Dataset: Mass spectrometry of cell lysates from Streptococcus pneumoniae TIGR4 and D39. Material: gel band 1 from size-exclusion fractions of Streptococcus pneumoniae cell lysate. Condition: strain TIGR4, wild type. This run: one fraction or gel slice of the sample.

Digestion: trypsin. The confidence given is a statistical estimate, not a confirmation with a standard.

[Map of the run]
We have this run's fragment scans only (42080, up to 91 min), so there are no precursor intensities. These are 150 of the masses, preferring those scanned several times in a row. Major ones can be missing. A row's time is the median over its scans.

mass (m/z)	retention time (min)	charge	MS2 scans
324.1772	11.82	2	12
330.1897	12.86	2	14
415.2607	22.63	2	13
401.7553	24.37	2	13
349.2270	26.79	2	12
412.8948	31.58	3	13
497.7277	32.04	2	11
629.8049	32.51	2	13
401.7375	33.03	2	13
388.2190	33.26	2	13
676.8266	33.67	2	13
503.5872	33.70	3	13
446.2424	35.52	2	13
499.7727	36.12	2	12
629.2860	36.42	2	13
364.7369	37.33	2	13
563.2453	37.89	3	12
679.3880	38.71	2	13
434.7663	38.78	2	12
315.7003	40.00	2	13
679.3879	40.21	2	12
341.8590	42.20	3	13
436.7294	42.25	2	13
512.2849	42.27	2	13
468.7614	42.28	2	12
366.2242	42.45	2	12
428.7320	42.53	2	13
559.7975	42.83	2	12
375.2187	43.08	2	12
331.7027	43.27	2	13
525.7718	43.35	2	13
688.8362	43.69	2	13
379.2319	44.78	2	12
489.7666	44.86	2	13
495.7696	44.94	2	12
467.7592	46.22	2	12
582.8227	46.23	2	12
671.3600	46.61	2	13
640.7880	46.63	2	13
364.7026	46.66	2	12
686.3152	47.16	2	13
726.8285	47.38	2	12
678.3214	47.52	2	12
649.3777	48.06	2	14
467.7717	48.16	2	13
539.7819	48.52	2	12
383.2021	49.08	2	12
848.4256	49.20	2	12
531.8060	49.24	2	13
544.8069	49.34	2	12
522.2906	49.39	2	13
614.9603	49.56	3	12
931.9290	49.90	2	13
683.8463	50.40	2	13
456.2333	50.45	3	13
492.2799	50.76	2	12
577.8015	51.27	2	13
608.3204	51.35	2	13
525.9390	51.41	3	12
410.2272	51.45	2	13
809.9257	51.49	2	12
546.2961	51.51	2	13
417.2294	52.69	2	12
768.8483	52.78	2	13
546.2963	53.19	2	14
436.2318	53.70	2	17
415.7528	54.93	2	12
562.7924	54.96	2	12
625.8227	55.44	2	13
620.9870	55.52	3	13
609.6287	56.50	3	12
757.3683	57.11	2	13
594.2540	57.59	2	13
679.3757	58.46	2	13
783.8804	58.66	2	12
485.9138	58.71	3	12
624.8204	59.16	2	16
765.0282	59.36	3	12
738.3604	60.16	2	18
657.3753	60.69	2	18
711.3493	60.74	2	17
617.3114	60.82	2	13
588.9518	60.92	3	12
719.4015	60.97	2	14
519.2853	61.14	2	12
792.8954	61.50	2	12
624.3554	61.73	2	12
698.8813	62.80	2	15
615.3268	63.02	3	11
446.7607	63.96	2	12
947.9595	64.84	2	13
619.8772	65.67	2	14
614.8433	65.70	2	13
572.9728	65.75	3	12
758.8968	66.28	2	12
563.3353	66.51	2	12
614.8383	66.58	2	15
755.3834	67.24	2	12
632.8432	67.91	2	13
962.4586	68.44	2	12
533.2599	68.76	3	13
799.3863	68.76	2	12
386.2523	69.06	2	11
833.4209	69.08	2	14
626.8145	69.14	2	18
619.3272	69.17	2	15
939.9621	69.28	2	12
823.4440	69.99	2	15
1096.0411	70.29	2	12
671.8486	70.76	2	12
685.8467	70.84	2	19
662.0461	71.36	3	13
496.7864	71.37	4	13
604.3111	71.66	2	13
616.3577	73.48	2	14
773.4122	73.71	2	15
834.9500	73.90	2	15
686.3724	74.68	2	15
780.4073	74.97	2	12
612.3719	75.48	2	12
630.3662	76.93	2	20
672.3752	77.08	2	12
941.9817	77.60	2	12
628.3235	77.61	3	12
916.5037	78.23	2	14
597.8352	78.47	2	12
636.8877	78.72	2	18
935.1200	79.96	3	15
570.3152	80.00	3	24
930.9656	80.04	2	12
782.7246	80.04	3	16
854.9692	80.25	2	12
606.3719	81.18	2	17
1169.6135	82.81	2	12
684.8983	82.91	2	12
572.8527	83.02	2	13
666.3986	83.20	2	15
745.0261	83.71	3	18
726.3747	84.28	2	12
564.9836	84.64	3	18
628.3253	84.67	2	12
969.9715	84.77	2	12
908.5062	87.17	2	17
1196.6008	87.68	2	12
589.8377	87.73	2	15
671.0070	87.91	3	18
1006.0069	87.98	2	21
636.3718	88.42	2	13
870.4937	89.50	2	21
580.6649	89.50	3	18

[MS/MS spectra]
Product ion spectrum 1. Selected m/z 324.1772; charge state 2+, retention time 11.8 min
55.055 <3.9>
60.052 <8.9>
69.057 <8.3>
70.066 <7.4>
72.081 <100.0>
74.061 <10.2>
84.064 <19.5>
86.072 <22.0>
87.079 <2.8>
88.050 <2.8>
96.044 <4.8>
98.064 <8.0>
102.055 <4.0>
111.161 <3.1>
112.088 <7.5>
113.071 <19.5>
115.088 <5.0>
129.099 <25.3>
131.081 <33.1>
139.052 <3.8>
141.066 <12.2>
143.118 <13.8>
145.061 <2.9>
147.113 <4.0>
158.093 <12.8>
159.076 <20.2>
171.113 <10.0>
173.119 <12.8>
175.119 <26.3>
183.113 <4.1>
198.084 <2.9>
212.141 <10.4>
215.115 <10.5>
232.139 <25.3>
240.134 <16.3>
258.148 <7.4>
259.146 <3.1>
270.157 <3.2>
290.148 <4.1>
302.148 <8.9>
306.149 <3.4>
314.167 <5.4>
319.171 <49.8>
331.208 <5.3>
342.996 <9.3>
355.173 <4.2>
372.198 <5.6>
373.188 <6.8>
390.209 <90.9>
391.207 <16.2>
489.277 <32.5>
Annotated peaks:
175.119,y1
232.139,y2
319.171,y3
390.209,y4
489.277,y5
159.076,b2
258.148,b3
158.093,y1-NH3
215.115,y2-NH3
302.148,y3-NH3
372.198,y4-H2O
373.188,y4-NH3
141.066,b2-H2O
240.134,b3-H2O
131.081,a2
143.118,int(VA-CO)
145.061,int(SG)
171.113,int(VA)
72.081,Imm-V
74.061,Imm-T
112.088,Imm-R-NH3
Candidates, best first:
1) GTVASGR (confidence 99%)
Source protein: Elongation factor Tu (tuf, Q04N79)

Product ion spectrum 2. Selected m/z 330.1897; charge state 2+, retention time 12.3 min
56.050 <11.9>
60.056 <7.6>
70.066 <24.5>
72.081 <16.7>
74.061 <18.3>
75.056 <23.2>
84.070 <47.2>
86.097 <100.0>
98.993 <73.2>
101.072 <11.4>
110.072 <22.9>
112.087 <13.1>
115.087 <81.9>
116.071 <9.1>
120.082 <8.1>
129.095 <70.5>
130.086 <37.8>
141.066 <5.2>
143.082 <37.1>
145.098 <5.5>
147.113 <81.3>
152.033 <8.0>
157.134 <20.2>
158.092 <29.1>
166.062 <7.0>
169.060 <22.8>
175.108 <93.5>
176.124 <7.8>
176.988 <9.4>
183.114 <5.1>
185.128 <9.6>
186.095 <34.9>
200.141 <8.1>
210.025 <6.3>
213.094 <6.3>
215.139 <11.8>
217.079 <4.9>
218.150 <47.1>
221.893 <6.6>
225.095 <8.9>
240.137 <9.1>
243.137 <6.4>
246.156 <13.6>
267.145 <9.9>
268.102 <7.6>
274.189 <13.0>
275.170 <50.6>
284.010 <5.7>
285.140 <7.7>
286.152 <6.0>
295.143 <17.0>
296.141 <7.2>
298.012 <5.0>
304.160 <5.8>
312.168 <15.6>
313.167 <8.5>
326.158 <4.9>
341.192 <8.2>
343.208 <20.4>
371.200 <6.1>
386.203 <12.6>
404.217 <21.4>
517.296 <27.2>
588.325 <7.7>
Annotated peaks:
147.113,y1
218.150,y2
275.170,y3
404.217,y4
517.296,y5
588.325,y6
143.082,b2
130.086,y1-NH3
200.141,y2-H2O
386.203,y4-H2O
115.087,a2
86.097,Imm-L/I
Candidates, best first:
1) AALEGAK (confidence 99%)
Source protein: DhaL domain-containing protein (SP_0443, A0A0H2UNS2)

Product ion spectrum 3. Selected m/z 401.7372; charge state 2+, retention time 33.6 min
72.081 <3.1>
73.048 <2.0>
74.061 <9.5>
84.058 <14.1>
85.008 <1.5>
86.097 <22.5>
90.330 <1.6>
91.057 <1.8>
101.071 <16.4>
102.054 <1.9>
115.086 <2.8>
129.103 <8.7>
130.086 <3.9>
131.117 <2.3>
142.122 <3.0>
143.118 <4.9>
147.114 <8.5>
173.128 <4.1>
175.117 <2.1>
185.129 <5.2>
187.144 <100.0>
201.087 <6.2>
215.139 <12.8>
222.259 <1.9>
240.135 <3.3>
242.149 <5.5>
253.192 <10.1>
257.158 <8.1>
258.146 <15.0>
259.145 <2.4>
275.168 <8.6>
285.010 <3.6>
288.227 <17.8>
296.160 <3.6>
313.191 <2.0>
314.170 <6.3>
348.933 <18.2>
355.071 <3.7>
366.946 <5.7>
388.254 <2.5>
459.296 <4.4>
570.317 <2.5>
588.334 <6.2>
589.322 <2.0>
Annotated peaks:
147.114,y1
275.168,y2
388.254,y3
459.296,y4
588.334,y5
215.139,b2
129.103,y1-H2O
130.086,y1-NH3
258.146,y2-NH3
570.317,y5-H2O
74.061,a1
187.144,a2
185.129,int(AL)
201.087,int(EA)
242.149,int(LQ)
296.160,int(LEA-H2O)
314.170,int(LEA)
86.097,Imm-L/I
101.071,Imm-Q
102.054,Imm-E
Candidates, best first:
1) TLEALQK (confidence 50%)
2) TIEALQK (confidence 50%)
I/L variants: identical fragment masses.
Source protein: Iron-compound ABC transporter, iron compound-binding protein (SPD_0915, A0A0H2ZRN8)

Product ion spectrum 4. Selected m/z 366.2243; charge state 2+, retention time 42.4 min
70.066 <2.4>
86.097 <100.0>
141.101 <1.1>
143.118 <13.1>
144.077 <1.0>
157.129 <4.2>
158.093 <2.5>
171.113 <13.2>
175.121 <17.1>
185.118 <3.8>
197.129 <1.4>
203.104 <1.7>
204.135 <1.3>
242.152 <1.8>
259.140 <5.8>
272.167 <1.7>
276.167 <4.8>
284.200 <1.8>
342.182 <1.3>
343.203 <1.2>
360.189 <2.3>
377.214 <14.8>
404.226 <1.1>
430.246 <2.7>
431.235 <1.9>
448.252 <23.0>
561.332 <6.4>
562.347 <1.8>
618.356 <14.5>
Annotated peaks:
175.121,y1
276.167,y2
377.214,y3
448.252,y4
561.332,y5
618.356,y6
171.113,b2
284.200,b3
158.093,y1-NH3
259.140,y2-NH3
360.189,y3-NH3
272.167,y5-H2O++
143.118,a2
203.104,int(TT)
242.152,int(GLA)
86.097,Imm-L/I
Candidates, best first:
1) LGLATTR (confidence 99%)
Source protein: Small ribosomal subunit protein uS4 (rpsD, Q04MZ3)

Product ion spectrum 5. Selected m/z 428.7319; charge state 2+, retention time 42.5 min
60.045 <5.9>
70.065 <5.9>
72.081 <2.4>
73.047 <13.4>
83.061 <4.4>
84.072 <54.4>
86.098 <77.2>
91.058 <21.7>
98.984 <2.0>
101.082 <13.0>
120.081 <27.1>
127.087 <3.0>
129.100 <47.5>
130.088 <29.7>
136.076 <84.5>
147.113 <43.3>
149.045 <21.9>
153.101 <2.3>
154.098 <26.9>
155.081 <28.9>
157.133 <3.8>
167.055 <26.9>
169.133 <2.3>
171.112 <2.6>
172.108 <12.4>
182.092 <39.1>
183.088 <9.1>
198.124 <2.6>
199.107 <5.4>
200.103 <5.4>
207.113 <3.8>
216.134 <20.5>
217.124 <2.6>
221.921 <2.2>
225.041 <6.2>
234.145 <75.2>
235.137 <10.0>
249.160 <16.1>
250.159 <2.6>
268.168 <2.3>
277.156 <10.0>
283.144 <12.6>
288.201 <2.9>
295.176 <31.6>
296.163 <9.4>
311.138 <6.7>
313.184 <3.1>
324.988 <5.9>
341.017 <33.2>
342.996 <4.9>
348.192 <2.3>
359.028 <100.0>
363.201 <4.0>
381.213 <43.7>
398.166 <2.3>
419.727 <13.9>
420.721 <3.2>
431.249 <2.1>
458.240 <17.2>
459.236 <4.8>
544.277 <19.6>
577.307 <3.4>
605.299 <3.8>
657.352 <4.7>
Annotated peaks:
147.113,y1
234.145,y2
381.213,y3
544.277,y4
200.103,b2
313.184,b3
130.088,y1-NH3
216.134,y2-H2O
363.201,y3-H2O
182.092,b2-H2O
295.176,b3-H2O
296.163,b3-NH3
458.240,b4-H2O
172.108,a2
419.727,parent-H2O++
249.160,int(LY-CO)
277.156,int(LY)
283.144,int(YF-CO)
311.138,int(YF)
348.192,int(ALY)
60.045,Imm-S
86.098,Imm-L/I
120.081,Imm-F
136.076,Imm-Y
Candidates, best first:
1) QALYFSK (confidence 99%)
Source protein: 6-phosphogluconate dehydrogenase, decarboxylating (gnd, A0A0H2ZLA5)

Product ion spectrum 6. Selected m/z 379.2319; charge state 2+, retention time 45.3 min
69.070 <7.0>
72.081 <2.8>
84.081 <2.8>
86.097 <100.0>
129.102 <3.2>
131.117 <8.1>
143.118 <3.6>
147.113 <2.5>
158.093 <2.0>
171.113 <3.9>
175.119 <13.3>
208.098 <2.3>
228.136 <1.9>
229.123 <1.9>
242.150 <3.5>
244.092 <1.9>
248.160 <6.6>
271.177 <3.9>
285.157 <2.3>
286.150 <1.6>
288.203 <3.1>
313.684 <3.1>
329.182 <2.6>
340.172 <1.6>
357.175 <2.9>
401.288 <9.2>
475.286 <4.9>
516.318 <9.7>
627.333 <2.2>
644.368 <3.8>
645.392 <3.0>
Annotated peaks:
175.119,y1
288.203,y2
401.288,y3
516.318,y4
171.113,b2
242.150,b3
357.175,b4
158.093,y1-NH3
271.177,y2-NH3
143.118,a2
329.182,a4
86.097,Imm-L/I
Candidates, best first:
1) GIADLIR (confidence 99%)
Source protein: Bacterial mobilization protein (SAMEA3390019_00559, A0A4I1R225)

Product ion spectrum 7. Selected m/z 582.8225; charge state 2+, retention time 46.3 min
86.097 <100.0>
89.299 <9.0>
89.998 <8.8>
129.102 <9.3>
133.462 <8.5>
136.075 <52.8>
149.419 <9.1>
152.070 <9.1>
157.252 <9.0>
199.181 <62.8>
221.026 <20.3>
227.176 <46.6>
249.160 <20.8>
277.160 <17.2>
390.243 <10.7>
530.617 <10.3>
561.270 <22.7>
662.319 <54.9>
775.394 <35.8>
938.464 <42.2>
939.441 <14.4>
Annotated peaks:
561.270,y5
662.319,y6
775.394,y7
938.464,y8
227.176,b2
390.243,b3
199.181,a2
86.097,Imm-L/I
136.075,Imm-Y
Candidates, best first:
1) ILYLTNANSR (confidence 90%)
Source protein: ATP-dependent DNA helicase (pcrA, A0A0H2UPX1)

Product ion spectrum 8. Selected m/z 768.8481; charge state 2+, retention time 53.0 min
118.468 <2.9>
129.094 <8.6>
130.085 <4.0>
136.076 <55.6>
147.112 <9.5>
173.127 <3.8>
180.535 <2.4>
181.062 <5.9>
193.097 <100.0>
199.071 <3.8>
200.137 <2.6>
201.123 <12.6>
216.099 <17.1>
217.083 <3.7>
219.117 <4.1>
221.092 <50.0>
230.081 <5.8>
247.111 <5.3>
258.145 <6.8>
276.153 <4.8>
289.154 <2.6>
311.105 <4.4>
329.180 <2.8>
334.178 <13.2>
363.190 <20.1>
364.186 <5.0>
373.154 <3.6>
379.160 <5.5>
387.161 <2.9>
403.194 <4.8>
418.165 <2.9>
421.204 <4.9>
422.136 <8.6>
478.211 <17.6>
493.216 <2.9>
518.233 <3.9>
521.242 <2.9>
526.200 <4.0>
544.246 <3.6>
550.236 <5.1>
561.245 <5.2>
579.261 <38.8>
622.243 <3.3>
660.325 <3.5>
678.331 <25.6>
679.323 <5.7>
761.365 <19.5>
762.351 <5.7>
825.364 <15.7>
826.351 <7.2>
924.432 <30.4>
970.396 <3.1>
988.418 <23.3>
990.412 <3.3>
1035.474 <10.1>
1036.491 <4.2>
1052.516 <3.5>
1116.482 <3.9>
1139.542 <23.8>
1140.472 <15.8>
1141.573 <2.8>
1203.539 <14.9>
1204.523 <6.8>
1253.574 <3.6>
Annotated peaks:
147.112,y1
276.153,y2
363.190,y3
478.211,y4
579.261,y5
678.331,y6
825.364,y7
988.418,y8
1116.482,y9
1203.539,y10
221.092,b2
334.178,b3
421.204,b4
130.085,y1-NH3
258.145,y2-H2O
561.245,y5-H2O
660.325,y6-H2O
761.365,y7-CH4SO
924.432,y8-CH4SO
550.236,y9-NH3++
403.194,b4-H2O
193.097,a2
173.127,int(LS-CO)
199.071,int(TD-H2O)
201.123,int(LS)
216.099,int(SQ)
217.083,int(TD)
219.117,int(M[Oxidation]V-CO)
247.111,int(M[Oxidation]V)
311.105,int(YM[Oxidation])
329.180,int(LSQ)
364.186,int(YLS)
379.160,int(SQY)
136.076,Imm-Y
Candidates, best first:
1) GYLSQYM[Oxidation]VTDSEK (confidence 99%)
Source protein: Chaperonin GroEL (groEL, Q04IQ3)

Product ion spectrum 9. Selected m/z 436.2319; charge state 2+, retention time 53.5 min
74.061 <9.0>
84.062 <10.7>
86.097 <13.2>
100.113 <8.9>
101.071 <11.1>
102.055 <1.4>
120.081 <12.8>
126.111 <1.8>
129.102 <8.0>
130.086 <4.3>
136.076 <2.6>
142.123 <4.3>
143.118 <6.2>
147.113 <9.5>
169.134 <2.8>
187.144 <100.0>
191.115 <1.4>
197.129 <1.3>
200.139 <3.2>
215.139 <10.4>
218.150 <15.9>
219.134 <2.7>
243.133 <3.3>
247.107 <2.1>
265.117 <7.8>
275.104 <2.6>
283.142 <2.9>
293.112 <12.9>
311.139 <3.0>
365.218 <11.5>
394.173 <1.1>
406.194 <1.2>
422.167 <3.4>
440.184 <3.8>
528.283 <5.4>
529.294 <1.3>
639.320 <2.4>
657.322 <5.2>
Annotated peaks:
147.113,y1
218.150,y2
365.218,y3
528.283,y4
657.322,y5
215.139,b2
129.102,y1-H2O
130.086,y1-NH3
200.139,y2-H2O
639.320,y5-H2O
197.129,b2-H2O
74.061,a1
187.144,a2
243.133,int(LE)
265.117,int(EY-CO)
275.104,int(EY-H2O)
283.142,int(YF-CO)
293.112,int(EY)
311.139,int(YF)
440.184,int(EYF)
86.097,Imm-L/I
102.055,Imm-E
120.081,Imm-F
136.076,Imm-Y
Candidates, best first:
1) TLEYFAK (confidence 99%)
Source protein: Glyceraldehyde-3-phosphate dehydrogenase (gap, A0A0H2ZNS0)

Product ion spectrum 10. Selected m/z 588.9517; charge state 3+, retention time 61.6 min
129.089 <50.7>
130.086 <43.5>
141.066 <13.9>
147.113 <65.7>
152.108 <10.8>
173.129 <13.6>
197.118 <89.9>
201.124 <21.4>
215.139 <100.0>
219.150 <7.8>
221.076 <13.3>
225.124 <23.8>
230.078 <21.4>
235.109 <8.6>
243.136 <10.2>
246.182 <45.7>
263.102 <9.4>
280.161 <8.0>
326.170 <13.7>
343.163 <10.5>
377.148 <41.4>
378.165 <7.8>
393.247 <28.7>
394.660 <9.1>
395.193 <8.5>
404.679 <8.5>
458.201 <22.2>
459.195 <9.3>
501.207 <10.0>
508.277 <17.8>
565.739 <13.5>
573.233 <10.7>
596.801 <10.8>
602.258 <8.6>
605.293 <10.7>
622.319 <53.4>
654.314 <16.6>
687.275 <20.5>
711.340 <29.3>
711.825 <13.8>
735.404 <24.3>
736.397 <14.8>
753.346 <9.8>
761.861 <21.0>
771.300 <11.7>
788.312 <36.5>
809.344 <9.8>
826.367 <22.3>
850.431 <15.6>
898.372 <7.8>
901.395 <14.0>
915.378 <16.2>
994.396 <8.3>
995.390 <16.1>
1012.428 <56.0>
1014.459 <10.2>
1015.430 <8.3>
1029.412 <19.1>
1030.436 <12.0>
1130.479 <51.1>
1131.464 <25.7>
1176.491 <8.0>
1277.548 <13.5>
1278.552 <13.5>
Annotated peaks:
147.113,y1
246.182,y2
393.247,y3
508.277,y4
622.319,y5
735.404,y6
850.431,y7
596.801,y10++
654.314,y11++
711.340,y12++
761.861,y13++
243.136,b2
1030.436,b9
130.086,y1-NH3
605.293,y5-NH3
753.346,y13-NH3++
225.124,b2-H2O
326.170,b3-H2O
826.367,b7-H2O
1012.428,b9-H2O
215.139,a2
230.078,int(ND)
235.109,int(DF-CO)
263.102,int(DF)
343.163,int(DIN)
377.148,int(NDF)
458.201,int(DRDA)
501.207,int(NDRD)
Candidates, best first:
1) ELTNDRDADINDFVK (confidence 99%)
Source protein: Small ribosomal subunit protein bS1 (rpsA, Q8CWR9)

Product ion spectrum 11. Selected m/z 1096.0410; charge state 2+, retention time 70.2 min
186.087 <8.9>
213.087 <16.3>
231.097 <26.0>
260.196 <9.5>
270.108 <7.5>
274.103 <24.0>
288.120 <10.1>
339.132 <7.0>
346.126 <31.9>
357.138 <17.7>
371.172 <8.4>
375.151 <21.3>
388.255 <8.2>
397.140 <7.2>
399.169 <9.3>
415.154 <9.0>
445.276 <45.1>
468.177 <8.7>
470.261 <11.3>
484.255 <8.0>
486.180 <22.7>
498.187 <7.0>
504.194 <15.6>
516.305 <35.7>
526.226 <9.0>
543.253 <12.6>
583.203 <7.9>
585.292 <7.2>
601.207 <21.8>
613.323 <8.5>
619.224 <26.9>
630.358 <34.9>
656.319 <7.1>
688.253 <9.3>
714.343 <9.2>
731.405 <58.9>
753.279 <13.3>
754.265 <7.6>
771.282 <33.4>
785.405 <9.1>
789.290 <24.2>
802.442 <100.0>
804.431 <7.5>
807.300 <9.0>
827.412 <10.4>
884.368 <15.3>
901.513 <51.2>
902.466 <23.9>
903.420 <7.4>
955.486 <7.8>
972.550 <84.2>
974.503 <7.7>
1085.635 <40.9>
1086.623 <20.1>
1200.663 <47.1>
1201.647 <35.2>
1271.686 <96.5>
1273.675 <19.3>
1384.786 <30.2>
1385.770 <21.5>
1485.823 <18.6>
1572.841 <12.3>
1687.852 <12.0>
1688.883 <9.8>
Annotated peaks:
260.196,y2
388.255,y3
445.276,y4
516.305,y5
630.358,y6
731.405,y7
802.442,y8
901.513,y9
972.550,y10
1085.635,y11
1200.663,y12
1271.686,y13
1384.786,y14
1485.823,y15
1572.841,y16
274.103,b3
375.151,b4
504.194,b5
619.224,b6
807.300,b8
613.323,y6-NH3
785.405,y8-NH3
357.138,b4-H2O
486.180,b5-H2O
601.207,b6-H2O
688.253,b7-H2O
789.290,b8-H2O
186.087,int(NA)
213.087,int(ET-H2O)
231.097,int(ET)
270.108,int(GET-H2O)
288.120,int(GET)
346.126,int(TED)
Candidates, best first:
1) SGETEDSTIADIAVATNAGQIK (confidence 99%)
Source protein: Enolase (eno, Q04KG2)

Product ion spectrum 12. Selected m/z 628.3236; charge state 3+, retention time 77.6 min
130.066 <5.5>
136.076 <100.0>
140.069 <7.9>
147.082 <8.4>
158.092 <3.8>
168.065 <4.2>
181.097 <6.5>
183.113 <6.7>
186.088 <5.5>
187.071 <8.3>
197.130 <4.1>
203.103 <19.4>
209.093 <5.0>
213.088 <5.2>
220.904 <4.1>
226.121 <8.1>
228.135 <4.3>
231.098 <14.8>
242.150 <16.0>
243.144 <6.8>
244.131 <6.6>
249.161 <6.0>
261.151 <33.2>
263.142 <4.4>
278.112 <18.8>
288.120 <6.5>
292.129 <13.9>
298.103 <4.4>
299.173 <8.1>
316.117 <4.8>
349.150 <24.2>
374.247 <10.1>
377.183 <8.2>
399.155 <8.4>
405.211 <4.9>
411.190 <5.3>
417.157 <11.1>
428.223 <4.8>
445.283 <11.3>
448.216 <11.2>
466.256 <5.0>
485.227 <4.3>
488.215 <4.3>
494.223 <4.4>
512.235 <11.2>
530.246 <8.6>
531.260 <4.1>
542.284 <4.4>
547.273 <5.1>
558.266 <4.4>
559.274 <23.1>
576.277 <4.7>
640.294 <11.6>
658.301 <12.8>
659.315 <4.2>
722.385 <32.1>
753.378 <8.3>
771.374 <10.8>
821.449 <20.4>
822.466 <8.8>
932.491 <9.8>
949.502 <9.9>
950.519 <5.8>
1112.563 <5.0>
Annotated peaks:
261.151,y2
374.247,y3
445.283,y4
722.385,y6
821.449,y7
949.502,y8
1112.563,y9
231.098,b2
288.120,b3
417.157,b4
530.246,b5
658.301,b6
771.374,b7
243.144,y2-H2O
244.131,y2-NH3
542.284,y5-NH3
932.491,y8-NH3
213.088,b2-H2O
399.155,b4-H2O
512.235,b5-H2O
640.294,b6-H2O
753.378,b7-H2O
203.103,a2
158.092,int(NA-CO)
186.088,int(NA)
187.071,int(EG)
228.135,int(QV)
242.150,int(LQ)
278.112,int(YN)
292.129,int(YQ)
299.173,int(NAI)
349.150,int(YNA)
377.183,int(VYN)
405.211,int(QLY)
448.216,int(VYNA)
136.076,Imm-Y
Candidates, best first:
1) TEGELQLYQVYNAINK (confidence 99%)
Source protein: Pyruvate oxidase (spxB, Q54970)

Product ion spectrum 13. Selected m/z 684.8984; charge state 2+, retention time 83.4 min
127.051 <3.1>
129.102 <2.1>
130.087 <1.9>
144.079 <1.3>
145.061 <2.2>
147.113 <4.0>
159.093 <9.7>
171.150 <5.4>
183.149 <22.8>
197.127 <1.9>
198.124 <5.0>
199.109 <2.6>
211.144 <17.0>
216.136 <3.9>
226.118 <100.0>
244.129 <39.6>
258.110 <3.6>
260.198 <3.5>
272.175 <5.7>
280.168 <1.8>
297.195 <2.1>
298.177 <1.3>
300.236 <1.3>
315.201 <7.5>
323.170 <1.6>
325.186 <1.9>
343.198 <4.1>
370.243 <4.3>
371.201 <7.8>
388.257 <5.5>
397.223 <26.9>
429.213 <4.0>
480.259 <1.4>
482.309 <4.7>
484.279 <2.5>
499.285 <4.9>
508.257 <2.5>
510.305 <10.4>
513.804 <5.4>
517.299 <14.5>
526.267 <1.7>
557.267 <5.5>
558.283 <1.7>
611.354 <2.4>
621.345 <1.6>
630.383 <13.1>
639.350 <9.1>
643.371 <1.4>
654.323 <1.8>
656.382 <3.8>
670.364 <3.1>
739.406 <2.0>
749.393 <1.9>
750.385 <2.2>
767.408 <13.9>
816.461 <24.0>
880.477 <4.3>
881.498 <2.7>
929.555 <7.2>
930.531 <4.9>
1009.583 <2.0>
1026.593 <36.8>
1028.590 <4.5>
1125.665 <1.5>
Annotated peaks:
147.113,y1
260.198,y2
388.257,y3
517.299,y4
630.383,y5
816.461,y6
929.555,y7
1026.593,y8
513.804,y8++
1125.665,y9
656.382,y11++
145.061,b2
244.129,b3
343.198,b4
739.406,b7
129.102,y1-H2O
130.087,y1-NH3
370.243,y3-H2O
499.285,y4-H2O
1009.583,y8-NH3
127.051,b2-H2O
226.118,b3-H2O
325.186,b4-H2O
216.136,a3
315.201,a4
183.149,int(PL-CO)
197.127,int(VP)
211.144,int(PL)
258.110,int(EQ)
397.223,int(PLW)
429.213,int(WIE)
484.279,int(IEQI)
510.305,int(PLWI)
639.350,int(PLWIE)
767.408,int(PLWIEQ)
159.093,Imm-W
Candidates, best first:
1) GSVVPLWIEQIK (confidence 99%)
Source protein: UDP-glucose 4-epimerase (cap4J, A0A0H2UNF8)

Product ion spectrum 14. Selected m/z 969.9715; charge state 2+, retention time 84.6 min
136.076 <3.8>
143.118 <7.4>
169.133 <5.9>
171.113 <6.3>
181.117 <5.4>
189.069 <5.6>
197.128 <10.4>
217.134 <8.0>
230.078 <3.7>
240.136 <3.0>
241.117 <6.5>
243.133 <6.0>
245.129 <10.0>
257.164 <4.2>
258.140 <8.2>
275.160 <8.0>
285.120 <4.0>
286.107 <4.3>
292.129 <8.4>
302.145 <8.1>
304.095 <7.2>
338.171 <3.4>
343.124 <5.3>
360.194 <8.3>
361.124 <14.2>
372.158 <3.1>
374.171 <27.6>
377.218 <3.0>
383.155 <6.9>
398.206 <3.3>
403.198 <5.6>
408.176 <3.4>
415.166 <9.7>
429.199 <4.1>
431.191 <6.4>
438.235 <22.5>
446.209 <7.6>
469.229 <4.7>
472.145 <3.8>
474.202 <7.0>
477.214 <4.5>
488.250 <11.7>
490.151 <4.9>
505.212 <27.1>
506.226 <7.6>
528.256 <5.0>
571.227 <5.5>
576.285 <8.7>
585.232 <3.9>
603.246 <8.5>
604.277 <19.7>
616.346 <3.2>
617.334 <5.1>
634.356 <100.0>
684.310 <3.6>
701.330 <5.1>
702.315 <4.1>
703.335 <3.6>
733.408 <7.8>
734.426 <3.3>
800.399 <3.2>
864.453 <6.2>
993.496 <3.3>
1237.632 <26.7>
Annotated peaks:
438.235,y3
634.356,y5
864.453,y7
993.496,y8
1237.632,y10
304.095,b3
361.124,b4
474.202,b5
603.246,b6
702.315,b7
258.140,y2-NH3
617.334,y5-NH3
488.250,y8-H2O++
585.232,b6-H2O
684.310,b7-H2O
446.209,a5
143.118,int(GI-CO)
169.133,int(VP-CO)
171.113,int(GI)
189.069,int(MG)
197.128,int(VP)
217.134,int(PF-CO)
243.133,int(IE)
245.129,int(PF)
292.129,int(YQ)
360.194,int(PVY)
374.171,int(PFE)
505.212,int(PFEM)
604.277,int(PFEMV)
701.330,int(PFEMVP)
136.076,Imm-Y
Candidates, best first:
1) GDMGIEVPFEMVPVYQK (confidence 99%)
Source protein: Pyruvate kinase (pyk, A0A0H2ZQE0)

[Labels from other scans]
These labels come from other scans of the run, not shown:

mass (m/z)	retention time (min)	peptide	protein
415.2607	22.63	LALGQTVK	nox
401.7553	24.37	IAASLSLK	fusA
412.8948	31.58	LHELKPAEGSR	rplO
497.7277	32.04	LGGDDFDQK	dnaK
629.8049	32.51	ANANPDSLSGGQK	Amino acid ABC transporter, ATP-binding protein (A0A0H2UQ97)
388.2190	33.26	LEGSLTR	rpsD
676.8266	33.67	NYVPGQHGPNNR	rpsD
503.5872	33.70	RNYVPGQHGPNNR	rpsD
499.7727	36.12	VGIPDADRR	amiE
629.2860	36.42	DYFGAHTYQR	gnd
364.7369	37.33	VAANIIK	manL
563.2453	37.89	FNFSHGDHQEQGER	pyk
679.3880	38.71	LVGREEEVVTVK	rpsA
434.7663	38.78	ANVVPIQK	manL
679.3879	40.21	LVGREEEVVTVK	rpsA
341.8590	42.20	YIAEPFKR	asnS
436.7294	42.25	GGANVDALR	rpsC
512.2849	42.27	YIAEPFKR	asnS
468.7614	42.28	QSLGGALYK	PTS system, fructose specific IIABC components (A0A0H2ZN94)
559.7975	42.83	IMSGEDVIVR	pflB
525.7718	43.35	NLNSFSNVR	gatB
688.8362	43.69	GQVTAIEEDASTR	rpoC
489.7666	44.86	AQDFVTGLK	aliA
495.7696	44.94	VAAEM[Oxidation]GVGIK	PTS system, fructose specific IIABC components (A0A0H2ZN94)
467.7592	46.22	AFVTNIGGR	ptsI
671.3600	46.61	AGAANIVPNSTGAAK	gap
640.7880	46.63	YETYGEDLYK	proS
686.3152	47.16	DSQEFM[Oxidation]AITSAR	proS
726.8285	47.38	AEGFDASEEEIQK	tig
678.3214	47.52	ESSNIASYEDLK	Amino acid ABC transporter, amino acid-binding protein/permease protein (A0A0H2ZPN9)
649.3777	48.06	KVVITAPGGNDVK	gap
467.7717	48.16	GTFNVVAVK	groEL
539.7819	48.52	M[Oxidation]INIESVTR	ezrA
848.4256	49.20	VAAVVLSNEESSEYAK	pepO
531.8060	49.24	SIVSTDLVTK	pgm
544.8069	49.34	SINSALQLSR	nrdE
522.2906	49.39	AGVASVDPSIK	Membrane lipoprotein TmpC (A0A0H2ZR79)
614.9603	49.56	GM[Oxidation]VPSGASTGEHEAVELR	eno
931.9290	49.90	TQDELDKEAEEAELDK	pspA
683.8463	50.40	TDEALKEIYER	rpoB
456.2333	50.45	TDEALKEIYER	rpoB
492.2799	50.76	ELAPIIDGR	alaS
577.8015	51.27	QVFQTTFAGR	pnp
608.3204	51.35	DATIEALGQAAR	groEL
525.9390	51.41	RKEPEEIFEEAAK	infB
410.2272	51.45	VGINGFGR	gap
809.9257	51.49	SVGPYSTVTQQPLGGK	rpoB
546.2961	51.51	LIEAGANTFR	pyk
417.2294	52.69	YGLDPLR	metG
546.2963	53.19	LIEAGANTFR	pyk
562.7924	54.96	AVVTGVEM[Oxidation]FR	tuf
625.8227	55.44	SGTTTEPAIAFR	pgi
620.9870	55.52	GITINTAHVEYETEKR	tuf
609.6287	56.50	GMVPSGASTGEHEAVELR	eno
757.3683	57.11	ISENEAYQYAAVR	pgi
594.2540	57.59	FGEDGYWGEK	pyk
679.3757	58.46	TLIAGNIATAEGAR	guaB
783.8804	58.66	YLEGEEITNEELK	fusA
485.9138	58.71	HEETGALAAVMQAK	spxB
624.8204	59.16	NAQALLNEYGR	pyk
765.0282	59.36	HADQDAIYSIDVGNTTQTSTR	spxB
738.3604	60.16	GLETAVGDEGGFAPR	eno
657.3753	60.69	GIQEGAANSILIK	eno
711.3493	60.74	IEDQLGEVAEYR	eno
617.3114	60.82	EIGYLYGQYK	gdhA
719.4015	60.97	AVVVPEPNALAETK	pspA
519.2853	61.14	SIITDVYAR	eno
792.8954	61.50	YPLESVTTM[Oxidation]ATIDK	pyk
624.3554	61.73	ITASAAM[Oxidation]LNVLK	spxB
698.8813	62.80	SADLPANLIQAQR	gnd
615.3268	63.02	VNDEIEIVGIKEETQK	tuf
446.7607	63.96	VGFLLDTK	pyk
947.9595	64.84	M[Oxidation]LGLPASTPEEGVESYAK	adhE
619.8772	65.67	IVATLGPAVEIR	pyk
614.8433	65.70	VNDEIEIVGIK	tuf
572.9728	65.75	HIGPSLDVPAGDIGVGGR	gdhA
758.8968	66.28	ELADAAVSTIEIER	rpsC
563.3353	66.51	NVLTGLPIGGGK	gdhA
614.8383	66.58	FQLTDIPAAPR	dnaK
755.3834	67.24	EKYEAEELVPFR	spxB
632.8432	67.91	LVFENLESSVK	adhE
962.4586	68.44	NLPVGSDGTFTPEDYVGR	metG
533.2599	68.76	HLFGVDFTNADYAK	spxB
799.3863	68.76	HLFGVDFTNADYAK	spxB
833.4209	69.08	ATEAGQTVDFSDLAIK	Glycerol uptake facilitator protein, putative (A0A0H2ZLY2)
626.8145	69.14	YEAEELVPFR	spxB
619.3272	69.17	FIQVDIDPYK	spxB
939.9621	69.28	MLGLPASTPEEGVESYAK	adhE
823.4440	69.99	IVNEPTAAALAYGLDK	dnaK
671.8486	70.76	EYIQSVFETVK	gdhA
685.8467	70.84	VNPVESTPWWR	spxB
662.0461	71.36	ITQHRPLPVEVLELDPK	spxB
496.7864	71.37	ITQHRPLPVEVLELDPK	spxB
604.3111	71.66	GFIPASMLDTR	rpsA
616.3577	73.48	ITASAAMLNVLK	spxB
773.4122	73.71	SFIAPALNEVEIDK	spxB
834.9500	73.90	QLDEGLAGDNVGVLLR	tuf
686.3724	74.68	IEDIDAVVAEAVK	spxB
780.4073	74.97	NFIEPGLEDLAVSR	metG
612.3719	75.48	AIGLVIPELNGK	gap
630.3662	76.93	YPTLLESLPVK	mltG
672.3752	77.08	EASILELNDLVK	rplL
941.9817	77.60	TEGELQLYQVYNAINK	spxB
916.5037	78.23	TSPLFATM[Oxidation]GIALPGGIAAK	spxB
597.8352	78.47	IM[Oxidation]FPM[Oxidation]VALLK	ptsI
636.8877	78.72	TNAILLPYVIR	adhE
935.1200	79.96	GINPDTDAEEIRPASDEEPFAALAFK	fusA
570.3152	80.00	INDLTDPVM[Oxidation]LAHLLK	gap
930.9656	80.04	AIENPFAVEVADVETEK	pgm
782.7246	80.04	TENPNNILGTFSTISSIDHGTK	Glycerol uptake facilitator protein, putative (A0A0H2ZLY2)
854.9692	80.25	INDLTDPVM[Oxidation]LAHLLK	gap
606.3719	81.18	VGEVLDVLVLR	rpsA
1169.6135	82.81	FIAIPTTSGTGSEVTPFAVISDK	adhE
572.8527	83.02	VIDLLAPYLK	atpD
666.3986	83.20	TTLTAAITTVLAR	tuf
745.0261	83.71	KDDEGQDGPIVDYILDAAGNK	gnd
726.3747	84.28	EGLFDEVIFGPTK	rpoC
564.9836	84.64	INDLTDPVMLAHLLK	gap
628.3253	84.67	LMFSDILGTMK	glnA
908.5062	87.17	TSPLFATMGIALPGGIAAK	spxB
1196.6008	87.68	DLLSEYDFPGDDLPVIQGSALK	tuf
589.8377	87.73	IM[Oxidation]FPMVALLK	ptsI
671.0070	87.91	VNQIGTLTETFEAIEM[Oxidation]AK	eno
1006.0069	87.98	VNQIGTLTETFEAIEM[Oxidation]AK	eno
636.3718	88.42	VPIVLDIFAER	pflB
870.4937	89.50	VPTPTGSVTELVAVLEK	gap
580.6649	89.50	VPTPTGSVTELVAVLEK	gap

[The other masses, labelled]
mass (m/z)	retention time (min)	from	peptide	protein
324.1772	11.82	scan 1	GTVASGR	tuf
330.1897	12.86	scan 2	AALEGAK	DhaL domain-containing protein (A0A0H2UNS2)
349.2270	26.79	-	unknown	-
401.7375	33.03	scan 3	TLEALQK (I or L uncertain)	Iron-compound ABC transporter, iron compound-binding protein (A0A0H2ZRN8)
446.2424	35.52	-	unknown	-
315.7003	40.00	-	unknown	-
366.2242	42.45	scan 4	LGLATTR	rpsD
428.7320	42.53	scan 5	QALYFSK	gnd
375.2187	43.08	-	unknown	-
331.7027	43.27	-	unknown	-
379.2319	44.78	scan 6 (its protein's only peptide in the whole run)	GIADLIR	Bacterial mobilization protein (A0A4I1R225) (rests on one peptide)
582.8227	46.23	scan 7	ILYLTNANSR	pcrA
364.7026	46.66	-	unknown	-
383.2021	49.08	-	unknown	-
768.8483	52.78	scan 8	GYLSQYM[Oxidation]VTDSEK	groEL
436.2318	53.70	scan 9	TLEYFAK	gap
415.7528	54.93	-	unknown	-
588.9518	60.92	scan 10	ELTNDRDADINDFVK	rpsA
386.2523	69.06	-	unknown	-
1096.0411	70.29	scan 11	SGETEDSTIADIAVATNAGQIK	eno
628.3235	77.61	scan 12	TEGELQLYQVYNAINK	spxB
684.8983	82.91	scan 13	GSVVPLWIEQIK	cap4J
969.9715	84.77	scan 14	GDMGIEVPFEMVPVYQK	pyk

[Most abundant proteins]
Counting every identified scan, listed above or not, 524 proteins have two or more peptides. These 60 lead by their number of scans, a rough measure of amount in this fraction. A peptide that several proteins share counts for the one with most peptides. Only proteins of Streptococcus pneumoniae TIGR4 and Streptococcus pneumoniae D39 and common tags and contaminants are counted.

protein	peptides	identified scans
Pyruvate oxidase (spxB, Q54970)	37	838
Pyruvate kinase (pyk, A0A0H2ZQE0)	30	693
Enolase (eno, Q04KG2)	28	643
DNA-directed RNA polymerase subunit beta' (rpoC, Q04IK7)	91	603
Elongation factor G (fusA, Q04MH7)	40	602
Small ribosomal subunit protein bS1 (rpsA, Q8CWR9)	23	591
Elongation factor Tu (tuf, Q04N79)	25	552
Chaperone protein DnaK (dnaK, P95829)	49	525
Glyceraldehyde-3-phosphate dehydrogenase (gap, A0A0H2ZNS0)	21	518
Chaperonin GroEL (groEL, Q04IQ3)	31	490
DNA-directed RNA polymerase subunit beta (rpoB, Q97NQ7)	82	451
Aldehyde-alcohol dehydrogenase (adhE, A0A0H2ZM56)	46	394
Methionine--tRNA ligase (metG, P67580)	40	331
Glutamine synthetase (glnA, A0A0H2ZNI4)	20	324
Phosphoenolpyruvate-protein phosphotransferase (ptsI, A0A0H2ZMY1)	31	306
6-phosphogluconate dehydrogenase, decarboxylating (gnd, A0A0H2ZLA5)	22	300
Large ribosomal subunit protein uL2 (rplB, Q04MN3)	20	285
Glutamate dehydrogenase (gdhA, A0A0H2UQJ7)	25	284
Inosine-5'-monophosphate dehydrogenase (guaB, A0A0H2ZNT2)	25	269
Maltooligosaccharide ABC transporter solute-binding lipoprotein (malX, P59213)	23	266
Alanine--tRNA ligase (alaS, Q04JW5)	54	257
DhaL domain-containing protein (SP_0443, A0A0H2UNS2)	26	256
Glutamine--fructose-6-phosphate aminotransferase [isomerizing] (glmS, Q97SQ9)	32	251
PTS system mannose-specific EIIAB component (manL, A0A0H2ZLY8)	22	248
Trigger factor (tig, Q04M73)	24	246
Pneumococcal surface protein A (pspA, A0A0H2UMZ8)	38	245
Aminopeptidase (pepC, A0A0H2ZR44)	23	227
PTS system, fructose specific IIABC components (SPD_0773, A0A0H2ZN94)	18	227
Probable transketolase (tkt, P22976)	32	220
Serine protease, subtilase family (SP_0641, A0A0H2UP55)	82	218
Formate acetyltransferase (pflB, A0A0H2ZQE4)	37	217
Translation initiation factor IF-2 (infB, Q97S57)	55	215
Aminopeptidase (pepN, A0A0H2ZN13)	39	208
Glucose-6-phosphate isomerase (pgi, Q04IA2)	25	205
Elongation factor Ts (tsf, Q04HW4)	21	200
Proline--tRNA ligase (proS, Q97SR1)	30	199
Polyribonucleotide nucleotidyltransferase (pnp, Q97S28)	42	197
NADH oxidase (nox, A0A0H2UQZ4)	19	196
Lysine--tRNA ligase (lysS, Q04LI2)	32	194
Asparagine--tRNA ligase (asnS, Q97PR0)	21	194
Phosphoglucomutase (pgm, A0A0H2ZN08)	29	188
ATP synthase subunit beta (atpD, Q04HT9)	18	185
Valine--tRNA ligase (valS, Q97S45)	42	181
GMP synthase [glutamine-hydrolyzing] (guaA, Q04JQ8)	33	181
Endolytic murein transglycosylase (mltG, A0A0H2ZLQ1)	29	173
UDP-glucose 4-epimerase (cap4J, A0A0H2UNF8)	25	170
Foldase protein PrsA (prsA, Q04KU8)	30	169
Small ribosomal subunit protein uS4 (rpsD, Q04MZ3)	19	169
Cell division protein FtsZ (ftsZ, A0A0H2ZNE0)	17	168
Protein translocase subunit SecA 1 (secA1, Q97PD6)	48	165
Membrane lipoprotein TmpC (SPD_0739, A0A0H2ZR79)	20	164
Immunoglobulin A1 protease (iga, Q97QP7)	70	163
Adenylosuccinate lyase (purB, A0A0H2ZQC4)	24	163
Ribonucleoside-diphosphate reductase (nrdE, A0A0H2ZNG8)	31	161
Ribonuclease J (rnjB, A0A4L1HL03)	22	156
Aspartate--tRNA ligase (aspS, Q97ND6)	24	150
Large ribosomal subunit protein uL15 (rplO, Q04ML7)	9	148
Glycine--tRNA ligase beta subunit (glyS, Q04JM8)	34	146
Oligopeptide-binding protein AmiA (amiA, P18791)	29	146
Large ribosomal subunit protein uL5 (rplE, Q04MM4)	16	145